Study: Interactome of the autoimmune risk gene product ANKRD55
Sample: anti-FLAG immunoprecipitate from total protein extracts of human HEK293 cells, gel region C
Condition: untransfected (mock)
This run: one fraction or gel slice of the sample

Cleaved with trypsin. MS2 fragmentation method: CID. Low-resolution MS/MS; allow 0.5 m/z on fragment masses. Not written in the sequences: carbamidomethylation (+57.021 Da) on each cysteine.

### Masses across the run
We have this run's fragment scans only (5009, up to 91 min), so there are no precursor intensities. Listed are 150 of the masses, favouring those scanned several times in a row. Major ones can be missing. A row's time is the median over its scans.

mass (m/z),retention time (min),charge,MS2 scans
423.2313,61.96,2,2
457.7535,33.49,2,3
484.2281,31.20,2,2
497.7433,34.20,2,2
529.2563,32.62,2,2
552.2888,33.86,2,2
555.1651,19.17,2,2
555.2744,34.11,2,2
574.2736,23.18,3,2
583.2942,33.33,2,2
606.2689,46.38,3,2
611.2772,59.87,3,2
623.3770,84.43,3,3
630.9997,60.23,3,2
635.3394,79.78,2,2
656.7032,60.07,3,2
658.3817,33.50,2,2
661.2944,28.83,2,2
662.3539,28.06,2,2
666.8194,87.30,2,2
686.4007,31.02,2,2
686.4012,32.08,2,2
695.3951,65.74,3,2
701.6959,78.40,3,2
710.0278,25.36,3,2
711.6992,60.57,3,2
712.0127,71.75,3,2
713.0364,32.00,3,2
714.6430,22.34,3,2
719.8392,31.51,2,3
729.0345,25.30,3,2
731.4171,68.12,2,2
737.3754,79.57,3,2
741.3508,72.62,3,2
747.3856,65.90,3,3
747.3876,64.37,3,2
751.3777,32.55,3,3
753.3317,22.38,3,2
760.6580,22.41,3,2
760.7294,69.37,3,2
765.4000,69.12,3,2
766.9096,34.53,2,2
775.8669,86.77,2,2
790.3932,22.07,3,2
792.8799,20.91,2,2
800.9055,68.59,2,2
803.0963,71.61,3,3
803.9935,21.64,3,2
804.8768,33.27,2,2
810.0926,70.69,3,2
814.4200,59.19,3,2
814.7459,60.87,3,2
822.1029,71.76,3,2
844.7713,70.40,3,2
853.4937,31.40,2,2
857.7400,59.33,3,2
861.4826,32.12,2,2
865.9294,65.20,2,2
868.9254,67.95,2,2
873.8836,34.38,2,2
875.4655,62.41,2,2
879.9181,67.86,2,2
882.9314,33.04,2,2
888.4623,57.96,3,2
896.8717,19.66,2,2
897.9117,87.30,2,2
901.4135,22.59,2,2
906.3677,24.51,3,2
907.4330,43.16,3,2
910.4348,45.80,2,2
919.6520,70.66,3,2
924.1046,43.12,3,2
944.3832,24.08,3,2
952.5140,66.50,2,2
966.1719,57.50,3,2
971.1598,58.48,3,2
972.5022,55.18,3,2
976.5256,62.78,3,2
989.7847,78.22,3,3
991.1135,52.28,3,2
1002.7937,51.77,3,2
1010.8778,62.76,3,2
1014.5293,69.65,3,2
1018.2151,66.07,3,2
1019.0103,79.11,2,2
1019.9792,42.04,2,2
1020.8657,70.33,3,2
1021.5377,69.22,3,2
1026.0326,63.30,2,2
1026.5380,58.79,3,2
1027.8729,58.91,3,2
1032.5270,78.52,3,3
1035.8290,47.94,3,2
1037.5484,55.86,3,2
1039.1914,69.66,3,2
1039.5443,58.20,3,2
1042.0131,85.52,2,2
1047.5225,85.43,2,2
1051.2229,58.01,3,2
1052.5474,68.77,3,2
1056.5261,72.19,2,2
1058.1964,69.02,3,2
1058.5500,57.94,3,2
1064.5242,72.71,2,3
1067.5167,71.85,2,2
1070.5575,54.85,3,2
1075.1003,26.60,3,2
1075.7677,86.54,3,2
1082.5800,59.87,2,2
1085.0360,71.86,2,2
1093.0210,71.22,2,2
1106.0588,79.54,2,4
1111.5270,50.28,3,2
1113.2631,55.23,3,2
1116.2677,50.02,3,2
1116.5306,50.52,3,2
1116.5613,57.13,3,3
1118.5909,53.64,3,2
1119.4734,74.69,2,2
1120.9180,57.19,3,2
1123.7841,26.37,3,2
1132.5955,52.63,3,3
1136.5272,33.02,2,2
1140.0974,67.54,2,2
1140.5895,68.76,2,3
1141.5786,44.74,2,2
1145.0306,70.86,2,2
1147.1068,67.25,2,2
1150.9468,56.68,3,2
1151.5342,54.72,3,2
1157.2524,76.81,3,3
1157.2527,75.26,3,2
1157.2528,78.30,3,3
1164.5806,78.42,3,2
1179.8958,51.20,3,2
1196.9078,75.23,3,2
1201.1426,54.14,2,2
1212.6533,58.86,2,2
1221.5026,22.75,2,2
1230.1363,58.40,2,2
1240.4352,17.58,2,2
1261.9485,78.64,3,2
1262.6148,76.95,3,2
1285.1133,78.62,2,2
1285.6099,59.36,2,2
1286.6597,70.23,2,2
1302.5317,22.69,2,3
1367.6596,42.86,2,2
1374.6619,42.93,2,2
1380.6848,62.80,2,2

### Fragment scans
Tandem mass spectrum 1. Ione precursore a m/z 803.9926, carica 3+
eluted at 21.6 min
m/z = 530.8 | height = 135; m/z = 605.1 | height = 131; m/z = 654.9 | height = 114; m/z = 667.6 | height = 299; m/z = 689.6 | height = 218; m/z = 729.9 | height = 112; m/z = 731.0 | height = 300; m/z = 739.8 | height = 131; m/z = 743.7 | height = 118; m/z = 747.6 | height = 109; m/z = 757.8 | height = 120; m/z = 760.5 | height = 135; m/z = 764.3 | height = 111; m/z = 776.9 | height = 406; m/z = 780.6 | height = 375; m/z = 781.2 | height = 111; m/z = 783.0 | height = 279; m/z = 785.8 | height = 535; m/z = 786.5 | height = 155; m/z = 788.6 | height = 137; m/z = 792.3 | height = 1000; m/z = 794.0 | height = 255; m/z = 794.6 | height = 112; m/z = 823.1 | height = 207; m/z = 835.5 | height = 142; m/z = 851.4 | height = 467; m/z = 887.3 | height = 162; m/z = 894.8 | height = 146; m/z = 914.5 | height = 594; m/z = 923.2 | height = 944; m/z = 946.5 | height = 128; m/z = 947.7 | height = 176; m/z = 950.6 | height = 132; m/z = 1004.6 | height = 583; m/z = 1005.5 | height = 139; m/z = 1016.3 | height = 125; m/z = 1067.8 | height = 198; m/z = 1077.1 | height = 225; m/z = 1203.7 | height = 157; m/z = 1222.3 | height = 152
Candidates, best first: {"GSGGGSYGSGGGGGGHGSYGSGSSSGGYR": "85%"}
Source protein: Keratin, type II cytoskeletal 1 (KRT1, P04264) (or a close relative), a common contaminant
Ion assignments: y10+ (914.5); y18++ (794.0); y21++ +SGG (894.8); y22++ +G (923.2); y23++ +Y (1004.6); b18++ (667.6); b19-H2O++ (739.8)

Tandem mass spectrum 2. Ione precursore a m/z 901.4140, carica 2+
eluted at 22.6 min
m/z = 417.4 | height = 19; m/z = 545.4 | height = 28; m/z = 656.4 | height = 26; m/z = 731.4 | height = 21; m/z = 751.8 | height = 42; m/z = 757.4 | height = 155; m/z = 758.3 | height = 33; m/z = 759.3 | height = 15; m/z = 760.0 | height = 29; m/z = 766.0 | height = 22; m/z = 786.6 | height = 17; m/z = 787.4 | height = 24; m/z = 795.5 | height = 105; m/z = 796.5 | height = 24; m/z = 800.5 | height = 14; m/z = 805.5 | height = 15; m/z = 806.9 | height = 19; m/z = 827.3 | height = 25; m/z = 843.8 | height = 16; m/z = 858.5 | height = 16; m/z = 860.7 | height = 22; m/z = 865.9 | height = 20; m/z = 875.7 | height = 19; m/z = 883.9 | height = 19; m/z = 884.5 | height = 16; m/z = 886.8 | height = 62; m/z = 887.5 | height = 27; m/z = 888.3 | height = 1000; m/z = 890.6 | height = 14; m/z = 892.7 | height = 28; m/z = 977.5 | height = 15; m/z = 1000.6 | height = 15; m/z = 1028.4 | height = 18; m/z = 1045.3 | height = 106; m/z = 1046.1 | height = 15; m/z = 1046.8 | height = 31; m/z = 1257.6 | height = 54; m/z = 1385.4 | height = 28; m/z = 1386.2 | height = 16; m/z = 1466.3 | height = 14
Candidates, best first: {"LVAGEM[Oxidation]GQNEPDQGGQR": "99%"}
Source protein: 3-hydroxyacyl-CoA dehydrogenase type-2 (HSD17B10, Q99714)
Ion assignments: y5+ (545.4); y7+ +PD (757.4); y13++ (731.4); y14++ +G (760.0); y15++ +A (795.5); b10+ (1045.3); b12+ +PD (1257.6); b13+ +Q (1385.4); b7-H2O+ (656.4); precursor-H2O++ (892.7); y7+ isotope (758.3)

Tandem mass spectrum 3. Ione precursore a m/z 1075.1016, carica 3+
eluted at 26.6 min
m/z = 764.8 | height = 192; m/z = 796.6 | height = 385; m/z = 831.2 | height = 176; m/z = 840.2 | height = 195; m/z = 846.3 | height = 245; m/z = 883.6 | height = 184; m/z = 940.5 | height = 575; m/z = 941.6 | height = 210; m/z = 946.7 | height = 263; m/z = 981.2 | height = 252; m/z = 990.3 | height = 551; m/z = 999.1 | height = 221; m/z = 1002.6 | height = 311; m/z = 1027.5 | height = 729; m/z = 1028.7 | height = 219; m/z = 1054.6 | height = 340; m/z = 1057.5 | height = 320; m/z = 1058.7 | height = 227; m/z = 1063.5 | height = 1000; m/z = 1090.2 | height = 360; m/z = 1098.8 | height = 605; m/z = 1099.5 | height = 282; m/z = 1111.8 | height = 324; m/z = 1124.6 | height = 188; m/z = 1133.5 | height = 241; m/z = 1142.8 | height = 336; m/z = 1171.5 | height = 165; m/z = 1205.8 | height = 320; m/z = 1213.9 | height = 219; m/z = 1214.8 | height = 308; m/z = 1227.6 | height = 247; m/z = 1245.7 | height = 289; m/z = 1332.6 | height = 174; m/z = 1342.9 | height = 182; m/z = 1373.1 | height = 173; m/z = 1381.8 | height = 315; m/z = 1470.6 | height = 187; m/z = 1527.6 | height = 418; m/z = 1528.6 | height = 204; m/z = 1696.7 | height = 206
Candidates, best first: {"GGSGGSHGGGSGFGGESGGSYGGGEEASGSGGGYGGGSGK": "90%"}
Source protein: Keratin, type I cytoskeletal 9 (KRT9, P35527) (or a close relative), a common contaminant
Ion assignments: y10+ (796.6); y11+ +S (883.6); y12+ +G (940.5); y13+ +S (1027.5); y14+ +A (1098.8); y15+ +E (1227.6); y18+ +GGE (1470.6); y19+ +G (1527.6); y20++ +Y (846.3); y23++ +GGS (946.7); y24++ +S (990.3); y25++ +E (1054.6); y27++ +GG (1111.8); y29++ +GF (1213.9); y33++ (1342.9); b13+ (1002.6); b16+ +GGE (1245.7); b17+ +S (1332.6); b21+ (1696.7); b25++ (999.1); b26++ +E (1063.5); b28++ +AS (1142.8); b30++ +GS (1214.8); b34++ (1381.8); y24-H2O++ (981.2); b21-H2O++ (840.2); b27-H2O++ (1090.2); b28-H2O++ (1133.5); b30-H2O++ (1205.8); y12+ isotope (941.6); y13+ isotope (1028.7); y19+ isotope (1528.6)

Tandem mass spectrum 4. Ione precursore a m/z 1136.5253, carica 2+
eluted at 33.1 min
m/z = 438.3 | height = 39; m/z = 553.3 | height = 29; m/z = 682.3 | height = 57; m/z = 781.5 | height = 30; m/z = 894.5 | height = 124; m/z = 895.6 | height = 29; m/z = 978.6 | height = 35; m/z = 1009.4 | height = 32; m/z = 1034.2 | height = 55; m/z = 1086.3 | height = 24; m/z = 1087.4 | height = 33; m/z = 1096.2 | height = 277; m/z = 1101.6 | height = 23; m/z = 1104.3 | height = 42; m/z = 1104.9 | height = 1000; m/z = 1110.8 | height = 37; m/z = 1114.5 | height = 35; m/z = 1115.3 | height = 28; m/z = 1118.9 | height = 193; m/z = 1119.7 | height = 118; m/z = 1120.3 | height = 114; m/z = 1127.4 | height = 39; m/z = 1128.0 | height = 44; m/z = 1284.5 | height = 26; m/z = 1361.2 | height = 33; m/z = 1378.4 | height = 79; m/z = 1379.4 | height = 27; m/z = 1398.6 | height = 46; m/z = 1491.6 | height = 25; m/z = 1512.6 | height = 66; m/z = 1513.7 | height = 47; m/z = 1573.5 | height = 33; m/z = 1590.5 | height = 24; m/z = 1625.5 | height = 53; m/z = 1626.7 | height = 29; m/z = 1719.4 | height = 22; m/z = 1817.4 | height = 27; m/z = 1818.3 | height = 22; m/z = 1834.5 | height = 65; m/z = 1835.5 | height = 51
Candidates, best first: {"TSQNSELNNM[Oxidation]QDLVEDYKK": "99%"}
Source protein: Keratin, type II cytoskeletal 2 epidermal (KRT2, P35908) (or a close relative), a common contaminant
Ion assignments: y3+ +YKK (438.3); y4+ +D (553.3); y5+ +E (682.3); y6+ +V (781.5); y7+ +L (894.5); y8+ +D (1009.4); y10+ +M[Oxidation]Q (1284.5); y11+ +N (1398.6); y12+ +N (1512.6); y16++ (978.6); b12+ (1378.4); b13+ +L (1491.6); b14+ +V (1590.5); b16+ +ED (1834.5); y9-H2O+ (1119.7); y9-NH3+ (1120.3); b14-NH3+ (1573.5); precursor-H2O++ (1127.4); y7+ isotope (895.6); b12+ isotope (1379.4); y12+ isotope (1513.7); b16+ isotope (1835.5)

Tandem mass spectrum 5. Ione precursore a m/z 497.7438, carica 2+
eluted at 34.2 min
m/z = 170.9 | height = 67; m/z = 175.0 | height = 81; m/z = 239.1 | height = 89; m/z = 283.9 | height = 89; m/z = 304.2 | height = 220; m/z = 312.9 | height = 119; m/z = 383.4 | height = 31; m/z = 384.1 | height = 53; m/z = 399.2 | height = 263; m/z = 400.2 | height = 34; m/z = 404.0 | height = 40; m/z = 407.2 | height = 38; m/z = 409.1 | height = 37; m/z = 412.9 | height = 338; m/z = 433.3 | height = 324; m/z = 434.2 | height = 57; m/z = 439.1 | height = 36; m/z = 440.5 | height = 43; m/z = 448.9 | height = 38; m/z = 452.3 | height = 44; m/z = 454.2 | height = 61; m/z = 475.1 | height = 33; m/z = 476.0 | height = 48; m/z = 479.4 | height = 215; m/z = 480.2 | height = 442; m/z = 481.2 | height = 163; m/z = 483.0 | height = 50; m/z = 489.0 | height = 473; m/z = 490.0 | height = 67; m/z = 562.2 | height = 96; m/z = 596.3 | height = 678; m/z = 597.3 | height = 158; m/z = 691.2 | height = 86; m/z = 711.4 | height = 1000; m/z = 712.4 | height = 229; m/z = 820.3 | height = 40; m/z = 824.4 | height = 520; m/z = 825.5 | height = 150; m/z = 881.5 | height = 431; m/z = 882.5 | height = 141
Candidates, best first: {"LGLDYEER": "99%"}
Source protein: Prohibitin-2 (PHB2, Q99623)
Ion assignments: y1+ +R (175.0); y2+ +E (304.2); y3+ +E (433.3); y4+ +Y (596.3); y5+ +D (711.4); y6+ +L (824.4); y6++ (412.9); y7+ +G (881.5); b2+ +LG (170.9); b3+ +L (283.9); b4+ +D (399.2); b5+ +Y (562.2); b6+ +E (691.2); b7+ +E (820.3); precursor-H2O++ (489.0); b4+ isotope (400.2); y3+ isotope (434.2); y4+ isotope (597.3); y5+ isotope (712.4); y6+ isotope (825.5); y7+ isotope (882.5)

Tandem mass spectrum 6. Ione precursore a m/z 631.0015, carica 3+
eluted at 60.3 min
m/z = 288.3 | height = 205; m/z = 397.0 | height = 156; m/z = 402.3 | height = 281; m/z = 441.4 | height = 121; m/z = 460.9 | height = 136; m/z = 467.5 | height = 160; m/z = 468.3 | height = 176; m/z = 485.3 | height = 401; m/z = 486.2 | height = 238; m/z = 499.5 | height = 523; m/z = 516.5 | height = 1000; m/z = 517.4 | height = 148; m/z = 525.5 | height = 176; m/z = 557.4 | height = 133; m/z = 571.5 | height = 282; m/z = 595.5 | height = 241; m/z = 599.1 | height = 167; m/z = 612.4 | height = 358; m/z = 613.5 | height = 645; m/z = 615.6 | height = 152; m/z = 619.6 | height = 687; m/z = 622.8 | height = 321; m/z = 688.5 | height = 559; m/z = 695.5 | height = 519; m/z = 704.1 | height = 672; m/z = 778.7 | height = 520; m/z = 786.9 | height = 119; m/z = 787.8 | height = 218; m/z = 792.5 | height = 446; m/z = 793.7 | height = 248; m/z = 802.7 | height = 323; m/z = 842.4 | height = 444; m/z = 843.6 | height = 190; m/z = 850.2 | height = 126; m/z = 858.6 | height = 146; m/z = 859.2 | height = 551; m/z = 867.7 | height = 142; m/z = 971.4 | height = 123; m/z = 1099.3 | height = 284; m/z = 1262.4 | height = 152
Candidates, best first: {"QNLEPLFEQYINNLR": "90%"}
Source protein: Keratin, type II cytoskeletal 5 (KRT5, P13647) (or a close relative), a common contaminant
Ion assignments: y2+ +LR (288.3); y3+ +N (402.3); y4+ +N (516.5); y6+ +YI (792.5); y6++ (397.0); y7++ +Q (460.9); y8++ +E (525.5); y9++ +F (599.1); y11++ +PL (704.1); b4+ (485.3); b6+ +PL (695.5); b7+ +F (842.4); b11++ (688.5); b13++ +NN (802.7); b14++ +L (859.2); b4-NH3+ (468.3); b10-H2O++ (622.8); b14-H2O++ (850.2); y4+ isotope (517.4); y6+ isotope (793.7)

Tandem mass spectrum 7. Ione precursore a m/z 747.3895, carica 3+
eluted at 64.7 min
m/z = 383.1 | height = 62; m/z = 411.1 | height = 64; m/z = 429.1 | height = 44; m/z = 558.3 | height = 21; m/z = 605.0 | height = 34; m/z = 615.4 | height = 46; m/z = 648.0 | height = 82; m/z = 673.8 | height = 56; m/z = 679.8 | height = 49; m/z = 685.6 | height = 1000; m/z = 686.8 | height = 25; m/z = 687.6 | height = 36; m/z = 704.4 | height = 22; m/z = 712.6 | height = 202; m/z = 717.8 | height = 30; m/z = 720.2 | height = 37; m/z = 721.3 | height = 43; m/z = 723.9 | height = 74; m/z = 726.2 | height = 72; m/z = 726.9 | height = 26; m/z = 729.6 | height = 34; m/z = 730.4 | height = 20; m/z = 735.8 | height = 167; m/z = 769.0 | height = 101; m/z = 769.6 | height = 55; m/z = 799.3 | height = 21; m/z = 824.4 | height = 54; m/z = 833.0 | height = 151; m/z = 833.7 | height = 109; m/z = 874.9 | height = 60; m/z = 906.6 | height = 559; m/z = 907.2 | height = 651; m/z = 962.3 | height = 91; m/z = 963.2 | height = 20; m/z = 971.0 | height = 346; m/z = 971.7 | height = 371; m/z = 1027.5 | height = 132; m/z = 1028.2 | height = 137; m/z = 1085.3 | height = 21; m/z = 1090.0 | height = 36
Candidates, best first: {"ADLEM[Oxidation]QIESLTEELAYLKK": "90%"}
Source protein: Keratin, type I cytoskeletal 10 (KRT10, P13645) (or a close relative), a common contaminant
Ion assignments: y12++ (712.6); y13++ +I (769.0); y14++ +Q (833.0); y15++ +M[Oxidation] (906.6); y16++ +E (971.0); y17++ +L (1027.5); y17+++ (685.6); y18++ +D (1085.3); b4+ (429.1); b6+ +M[Oxidation]Q (704.4); b4-H2O+ (411.1); b5-H2O+ (558.3); b7-H2O+ (799.3); b11-H2O++ (615.4); y11++ or y16+++ (648.0); y16-H2O++ or y16-NH3++ (962.3)

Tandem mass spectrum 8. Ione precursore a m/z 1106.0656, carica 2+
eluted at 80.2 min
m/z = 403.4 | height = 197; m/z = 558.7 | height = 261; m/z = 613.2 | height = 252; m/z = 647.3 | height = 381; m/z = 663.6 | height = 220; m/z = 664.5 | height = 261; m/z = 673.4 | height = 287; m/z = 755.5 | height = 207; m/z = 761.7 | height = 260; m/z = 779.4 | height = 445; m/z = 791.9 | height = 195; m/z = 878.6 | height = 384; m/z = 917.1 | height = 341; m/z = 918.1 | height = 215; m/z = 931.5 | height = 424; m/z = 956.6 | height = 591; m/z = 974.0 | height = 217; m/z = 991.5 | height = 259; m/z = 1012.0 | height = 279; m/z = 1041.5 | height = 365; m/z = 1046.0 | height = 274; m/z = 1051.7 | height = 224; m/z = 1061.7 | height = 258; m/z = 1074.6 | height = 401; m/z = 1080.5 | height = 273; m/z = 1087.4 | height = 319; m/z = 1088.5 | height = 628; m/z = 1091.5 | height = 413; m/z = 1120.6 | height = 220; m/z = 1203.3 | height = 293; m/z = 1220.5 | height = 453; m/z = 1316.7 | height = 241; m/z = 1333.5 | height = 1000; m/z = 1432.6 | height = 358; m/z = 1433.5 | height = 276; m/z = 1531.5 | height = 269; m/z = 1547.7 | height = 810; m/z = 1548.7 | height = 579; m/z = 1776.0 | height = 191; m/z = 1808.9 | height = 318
Candidates, best first: {"LGEHNIDVLEGNEQFINAAK": "90%"}
Source protein: Trypsin (P00761, Sus scrofa), a common contaminant
Ion assignments: y4+ (403.4); y6+ +FI (663.6); y10+ (1091.5); y11+ +E (1220.5); y12+ +L (1333.5); y13+ +V (1432.6); y14+ +D (1547.7); y17++ +HNI (956.6); b6+ (664.5); b7+ +D (779.4); b8+ +V (878.6); b9+ +L (991.5); b10+ +E (1120.6); b16+ (1808.9); y12-NH3+ (1316.7); y18-H2O++ (1012.0); b6-NH3+ (647.3); b14-NH3+ (1531.5); y13+ isotope (1433.5)

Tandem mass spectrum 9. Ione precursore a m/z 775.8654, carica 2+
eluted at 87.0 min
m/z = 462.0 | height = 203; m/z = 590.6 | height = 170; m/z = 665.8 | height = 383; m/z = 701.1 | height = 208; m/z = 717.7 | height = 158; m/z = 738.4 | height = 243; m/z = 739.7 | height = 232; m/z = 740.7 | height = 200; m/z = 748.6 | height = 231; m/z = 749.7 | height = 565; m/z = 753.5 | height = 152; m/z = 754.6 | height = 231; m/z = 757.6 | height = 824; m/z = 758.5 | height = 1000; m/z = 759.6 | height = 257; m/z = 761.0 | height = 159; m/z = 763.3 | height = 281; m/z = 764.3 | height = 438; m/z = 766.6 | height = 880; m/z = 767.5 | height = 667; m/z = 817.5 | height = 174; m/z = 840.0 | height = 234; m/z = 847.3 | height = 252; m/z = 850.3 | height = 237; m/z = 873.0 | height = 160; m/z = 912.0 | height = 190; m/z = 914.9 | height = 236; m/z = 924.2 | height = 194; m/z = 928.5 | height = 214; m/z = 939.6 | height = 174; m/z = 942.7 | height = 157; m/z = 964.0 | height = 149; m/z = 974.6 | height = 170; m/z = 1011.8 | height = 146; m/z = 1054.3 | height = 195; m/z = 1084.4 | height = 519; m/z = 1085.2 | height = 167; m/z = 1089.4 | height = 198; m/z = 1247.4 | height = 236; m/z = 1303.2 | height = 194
Candidates, best first: {"DSTYSM[Oxidation]SSTLTLTK": "90%"}
Ion assignments: y4+ (462.0); y7+ +STL (763.3); y8+ +S (850.3); y10+ +SM[Oxidation] (1084.4); y11+ +Y (1247.4); b6+ (701.1); b10+ (1089.4); y12-H2O++ (665.8); precursor-H2O++ (766.6); y10+ isotope (1085.2)

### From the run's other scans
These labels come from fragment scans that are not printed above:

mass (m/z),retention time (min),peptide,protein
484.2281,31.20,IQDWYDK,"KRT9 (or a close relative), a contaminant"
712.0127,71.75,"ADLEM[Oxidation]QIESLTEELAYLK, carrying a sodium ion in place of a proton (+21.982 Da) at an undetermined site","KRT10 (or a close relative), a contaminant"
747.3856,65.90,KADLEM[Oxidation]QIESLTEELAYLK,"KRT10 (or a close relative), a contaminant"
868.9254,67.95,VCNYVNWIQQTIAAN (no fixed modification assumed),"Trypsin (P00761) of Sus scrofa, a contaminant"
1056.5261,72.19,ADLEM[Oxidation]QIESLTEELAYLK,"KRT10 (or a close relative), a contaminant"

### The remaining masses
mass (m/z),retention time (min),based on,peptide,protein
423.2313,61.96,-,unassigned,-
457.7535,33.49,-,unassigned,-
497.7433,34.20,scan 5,LGLDYEER,PHB2
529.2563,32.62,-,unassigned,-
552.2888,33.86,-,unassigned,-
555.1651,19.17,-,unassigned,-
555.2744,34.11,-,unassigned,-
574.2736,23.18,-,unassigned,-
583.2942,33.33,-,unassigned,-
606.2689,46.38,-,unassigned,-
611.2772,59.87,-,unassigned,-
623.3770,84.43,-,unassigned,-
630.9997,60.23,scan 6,QNLEPLFEQYINNLR,"KRT5 (or a close relative), a contaminant"
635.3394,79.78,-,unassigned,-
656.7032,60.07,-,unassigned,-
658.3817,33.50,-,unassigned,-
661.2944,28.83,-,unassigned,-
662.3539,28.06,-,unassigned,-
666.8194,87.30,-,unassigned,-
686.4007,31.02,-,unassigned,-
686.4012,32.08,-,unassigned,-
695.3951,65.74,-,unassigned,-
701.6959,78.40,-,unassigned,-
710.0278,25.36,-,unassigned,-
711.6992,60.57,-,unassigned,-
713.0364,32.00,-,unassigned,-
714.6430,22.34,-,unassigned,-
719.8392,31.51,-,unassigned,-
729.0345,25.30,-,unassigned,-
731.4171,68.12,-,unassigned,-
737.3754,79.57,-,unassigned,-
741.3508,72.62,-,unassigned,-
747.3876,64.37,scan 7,ADLEM[Oxidation]QIESLTEELAYLKK,"KRT10 (or a close relative), a contaminant"
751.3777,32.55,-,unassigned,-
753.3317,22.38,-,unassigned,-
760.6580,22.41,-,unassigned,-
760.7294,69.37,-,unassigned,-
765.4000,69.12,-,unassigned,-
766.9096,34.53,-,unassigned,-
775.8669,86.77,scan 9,DSTYSM[Oxidation]SSTLTLTK,-
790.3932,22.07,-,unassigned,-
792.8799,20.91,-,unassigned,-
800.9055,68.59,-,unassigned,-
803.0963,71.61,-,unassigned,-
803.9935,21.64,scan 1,GSGGGSYGSGGGGGGHGSYGSGSSSGGYR,"KRT1 (or a close relative), a contaminant"
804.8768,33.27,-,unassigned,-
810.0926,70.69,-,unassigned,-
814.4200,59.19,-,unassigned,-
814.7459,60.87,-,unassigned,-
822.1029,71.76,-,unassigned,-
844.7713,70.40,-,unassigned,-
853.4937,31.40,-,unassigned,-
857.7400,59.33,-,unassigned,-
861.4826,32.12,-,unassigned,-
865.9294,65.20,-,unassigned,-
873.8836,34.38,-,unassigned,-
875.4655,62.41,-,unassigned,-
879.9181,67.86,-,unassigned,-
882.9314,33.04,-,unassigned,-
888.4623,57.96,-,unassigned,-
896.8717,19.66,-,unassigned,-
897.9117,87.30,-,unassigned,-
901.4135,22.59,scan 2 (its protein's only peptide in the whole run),LVAGEM[Oxidation]GQNEPDQGGQR,HSD17B10 (rests on one peptide)
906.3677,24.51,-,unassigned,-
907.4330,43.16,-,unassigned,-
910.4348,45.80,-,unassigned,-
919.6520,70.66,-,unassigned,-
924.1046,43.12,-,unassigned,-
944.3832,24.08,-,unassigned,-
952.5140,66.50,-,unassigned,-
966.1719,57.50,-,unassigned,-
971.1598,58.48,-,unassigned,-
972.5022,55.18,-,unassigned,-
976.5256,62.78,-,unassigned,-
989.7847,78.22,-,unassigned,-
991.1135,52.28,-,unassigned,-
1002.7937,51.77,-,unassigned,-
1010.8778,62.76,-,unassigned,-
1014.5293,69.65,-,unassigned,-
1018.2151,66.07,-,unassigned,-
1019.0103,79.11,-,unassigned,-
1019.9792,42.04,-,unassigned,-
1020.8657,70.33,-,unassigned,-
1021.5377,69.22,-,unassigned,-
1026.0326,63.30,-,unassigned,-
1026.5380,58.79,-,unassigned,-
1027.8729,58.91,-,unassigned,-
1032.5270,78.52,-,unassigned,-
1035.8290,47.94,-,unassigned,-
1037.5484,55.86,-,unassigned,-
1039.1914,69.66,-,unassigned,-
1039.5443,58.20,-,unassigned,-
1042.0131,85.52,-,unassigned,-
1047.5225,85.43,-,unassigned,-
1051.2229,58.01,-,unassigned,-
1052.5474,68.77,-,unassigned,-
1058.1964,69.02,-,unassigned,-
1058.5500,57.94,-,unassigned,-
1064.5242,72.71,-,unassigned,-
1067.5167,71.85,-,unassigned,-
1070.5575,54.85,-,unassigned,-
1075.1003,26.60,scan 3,GGSGGSHGGGSGFGGESGGSYGGGEEASGSGGGYGGGSGK,"KRT9 (or a close relative), a contaminant"
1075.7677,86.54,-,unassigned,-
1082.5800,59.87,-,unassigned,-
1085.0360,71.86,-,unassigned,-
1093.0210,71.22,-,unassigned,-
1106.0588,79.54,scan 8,LGEHNIDVLEGNEQFINAAK,"Trypsin (P00761) of Sus scrofa, a contaminant"
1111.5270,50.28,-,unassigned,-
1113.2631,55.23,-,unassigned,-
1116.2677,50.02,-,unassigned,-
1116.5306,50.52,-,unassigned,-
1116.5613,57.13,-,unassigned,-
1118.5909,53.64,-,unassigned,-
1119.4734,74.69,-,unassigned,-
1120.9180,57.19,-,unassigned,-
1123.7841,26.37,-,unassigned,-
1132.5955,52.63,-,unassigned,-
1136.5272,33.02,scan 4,TSQNSELNNM[Oxidation]QDLVEDYKK,"KRT2 (or a close relative), a contaminant"
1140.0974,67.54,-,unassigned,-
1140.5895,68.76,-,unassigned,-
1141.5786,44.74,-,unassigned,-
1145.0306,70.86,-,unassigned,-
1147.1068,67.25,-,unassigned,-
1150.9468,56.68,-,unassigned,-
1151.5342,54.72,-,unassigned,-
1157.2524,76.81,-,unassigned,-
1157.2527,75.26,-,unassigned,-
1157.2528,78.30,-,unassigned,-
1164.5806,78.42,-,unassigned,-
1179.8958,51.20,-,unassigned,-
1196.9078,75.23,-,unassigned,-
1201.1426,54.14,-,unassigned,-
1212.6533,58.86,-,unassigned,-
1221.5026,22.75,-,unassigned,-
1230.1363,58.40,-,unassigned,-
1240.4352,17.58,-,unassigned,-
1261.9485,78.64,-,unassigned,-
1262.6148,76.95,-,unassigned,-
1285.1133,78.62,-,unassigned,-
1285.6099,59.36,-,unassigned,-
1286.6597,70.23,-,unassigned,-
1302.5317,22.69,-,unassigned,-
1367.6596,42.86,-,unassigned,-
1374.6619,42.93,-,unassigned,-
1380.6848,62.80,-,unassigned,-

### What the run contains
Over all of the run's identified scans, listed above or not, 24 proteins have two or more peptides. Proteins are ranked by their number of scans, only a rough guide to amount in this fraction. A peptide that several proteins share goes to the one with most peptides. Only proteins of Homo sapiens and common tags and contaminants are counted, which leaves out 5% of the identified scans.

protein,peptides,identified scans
"Trypsin (P00761, Sus scrofa), a common contaminant",16,70
"Keratin, type I cytoskeletal 10 (KRT10, P13645), a common contaminant",30,50
"Keratin, type II cytoskeletal 1 (KRT1, P04264), a common contaminant",29,43
"Keratin, type I cytoskeletal 9 (KRT9, P35527), a common contaminant",23,35
"Keratin, type II cytoskeletal 2 epidermal (KRT2, P35908), a common contaminant",25,34
"Keratin, type II cytoskeletal 5 (KRT5, P13647), a common contaminant",9,10
"Keratin, type I cytoskeletal 14 (KRT14, P02533), a common contaminant",9,9
"Keratin, type II cytoskeletal 6A (KRT6A, P02538), a common contaminant",7,7
"Prohibitin-2 (PHB2, Q99623)",4,5
"Small ribosomal subunit protein uS13 (RPS18, P62269)",4,4
"Filaggrin-2 (FLG2, Q5D862), a common contaminant",3,4
"14-3-3 protein epsilon (YWHAE, P62258)",3,3
"Peroxiredoxin-1 (PRDX1, Q06830)",3,3
"Large ribosomal subunit protein eL22 (RPL22, P35268)",2,2
"Non-selective voltage-gated ion channel VDAC1 (VDAC1, P21796)",2,2
"Histone H4 (H4C1, P62805)",2,2
"Ankyrin repeat domain-containing protein 55 (ANKRD55, Q3KP44)",2,2
"Albumin (ALB, P02768)",2,2
"Keratin, type I cytoskeletal 16 (KRT16, P08779), a common contaminant",2,2
"Protein S100-A7 (S100A7, P31151)",2,2
"Protein S100-A9 (S100A9, P06702)",2,2
"Dermcidin (DCD, P81605), a common contaminant",2,2
"Keratin, type I cytoskeletal 13 (KRT13, P13646), a common contaminant",2,2
"Small ribosomal subunit protein uS3 (RPS3, P23396)",2,2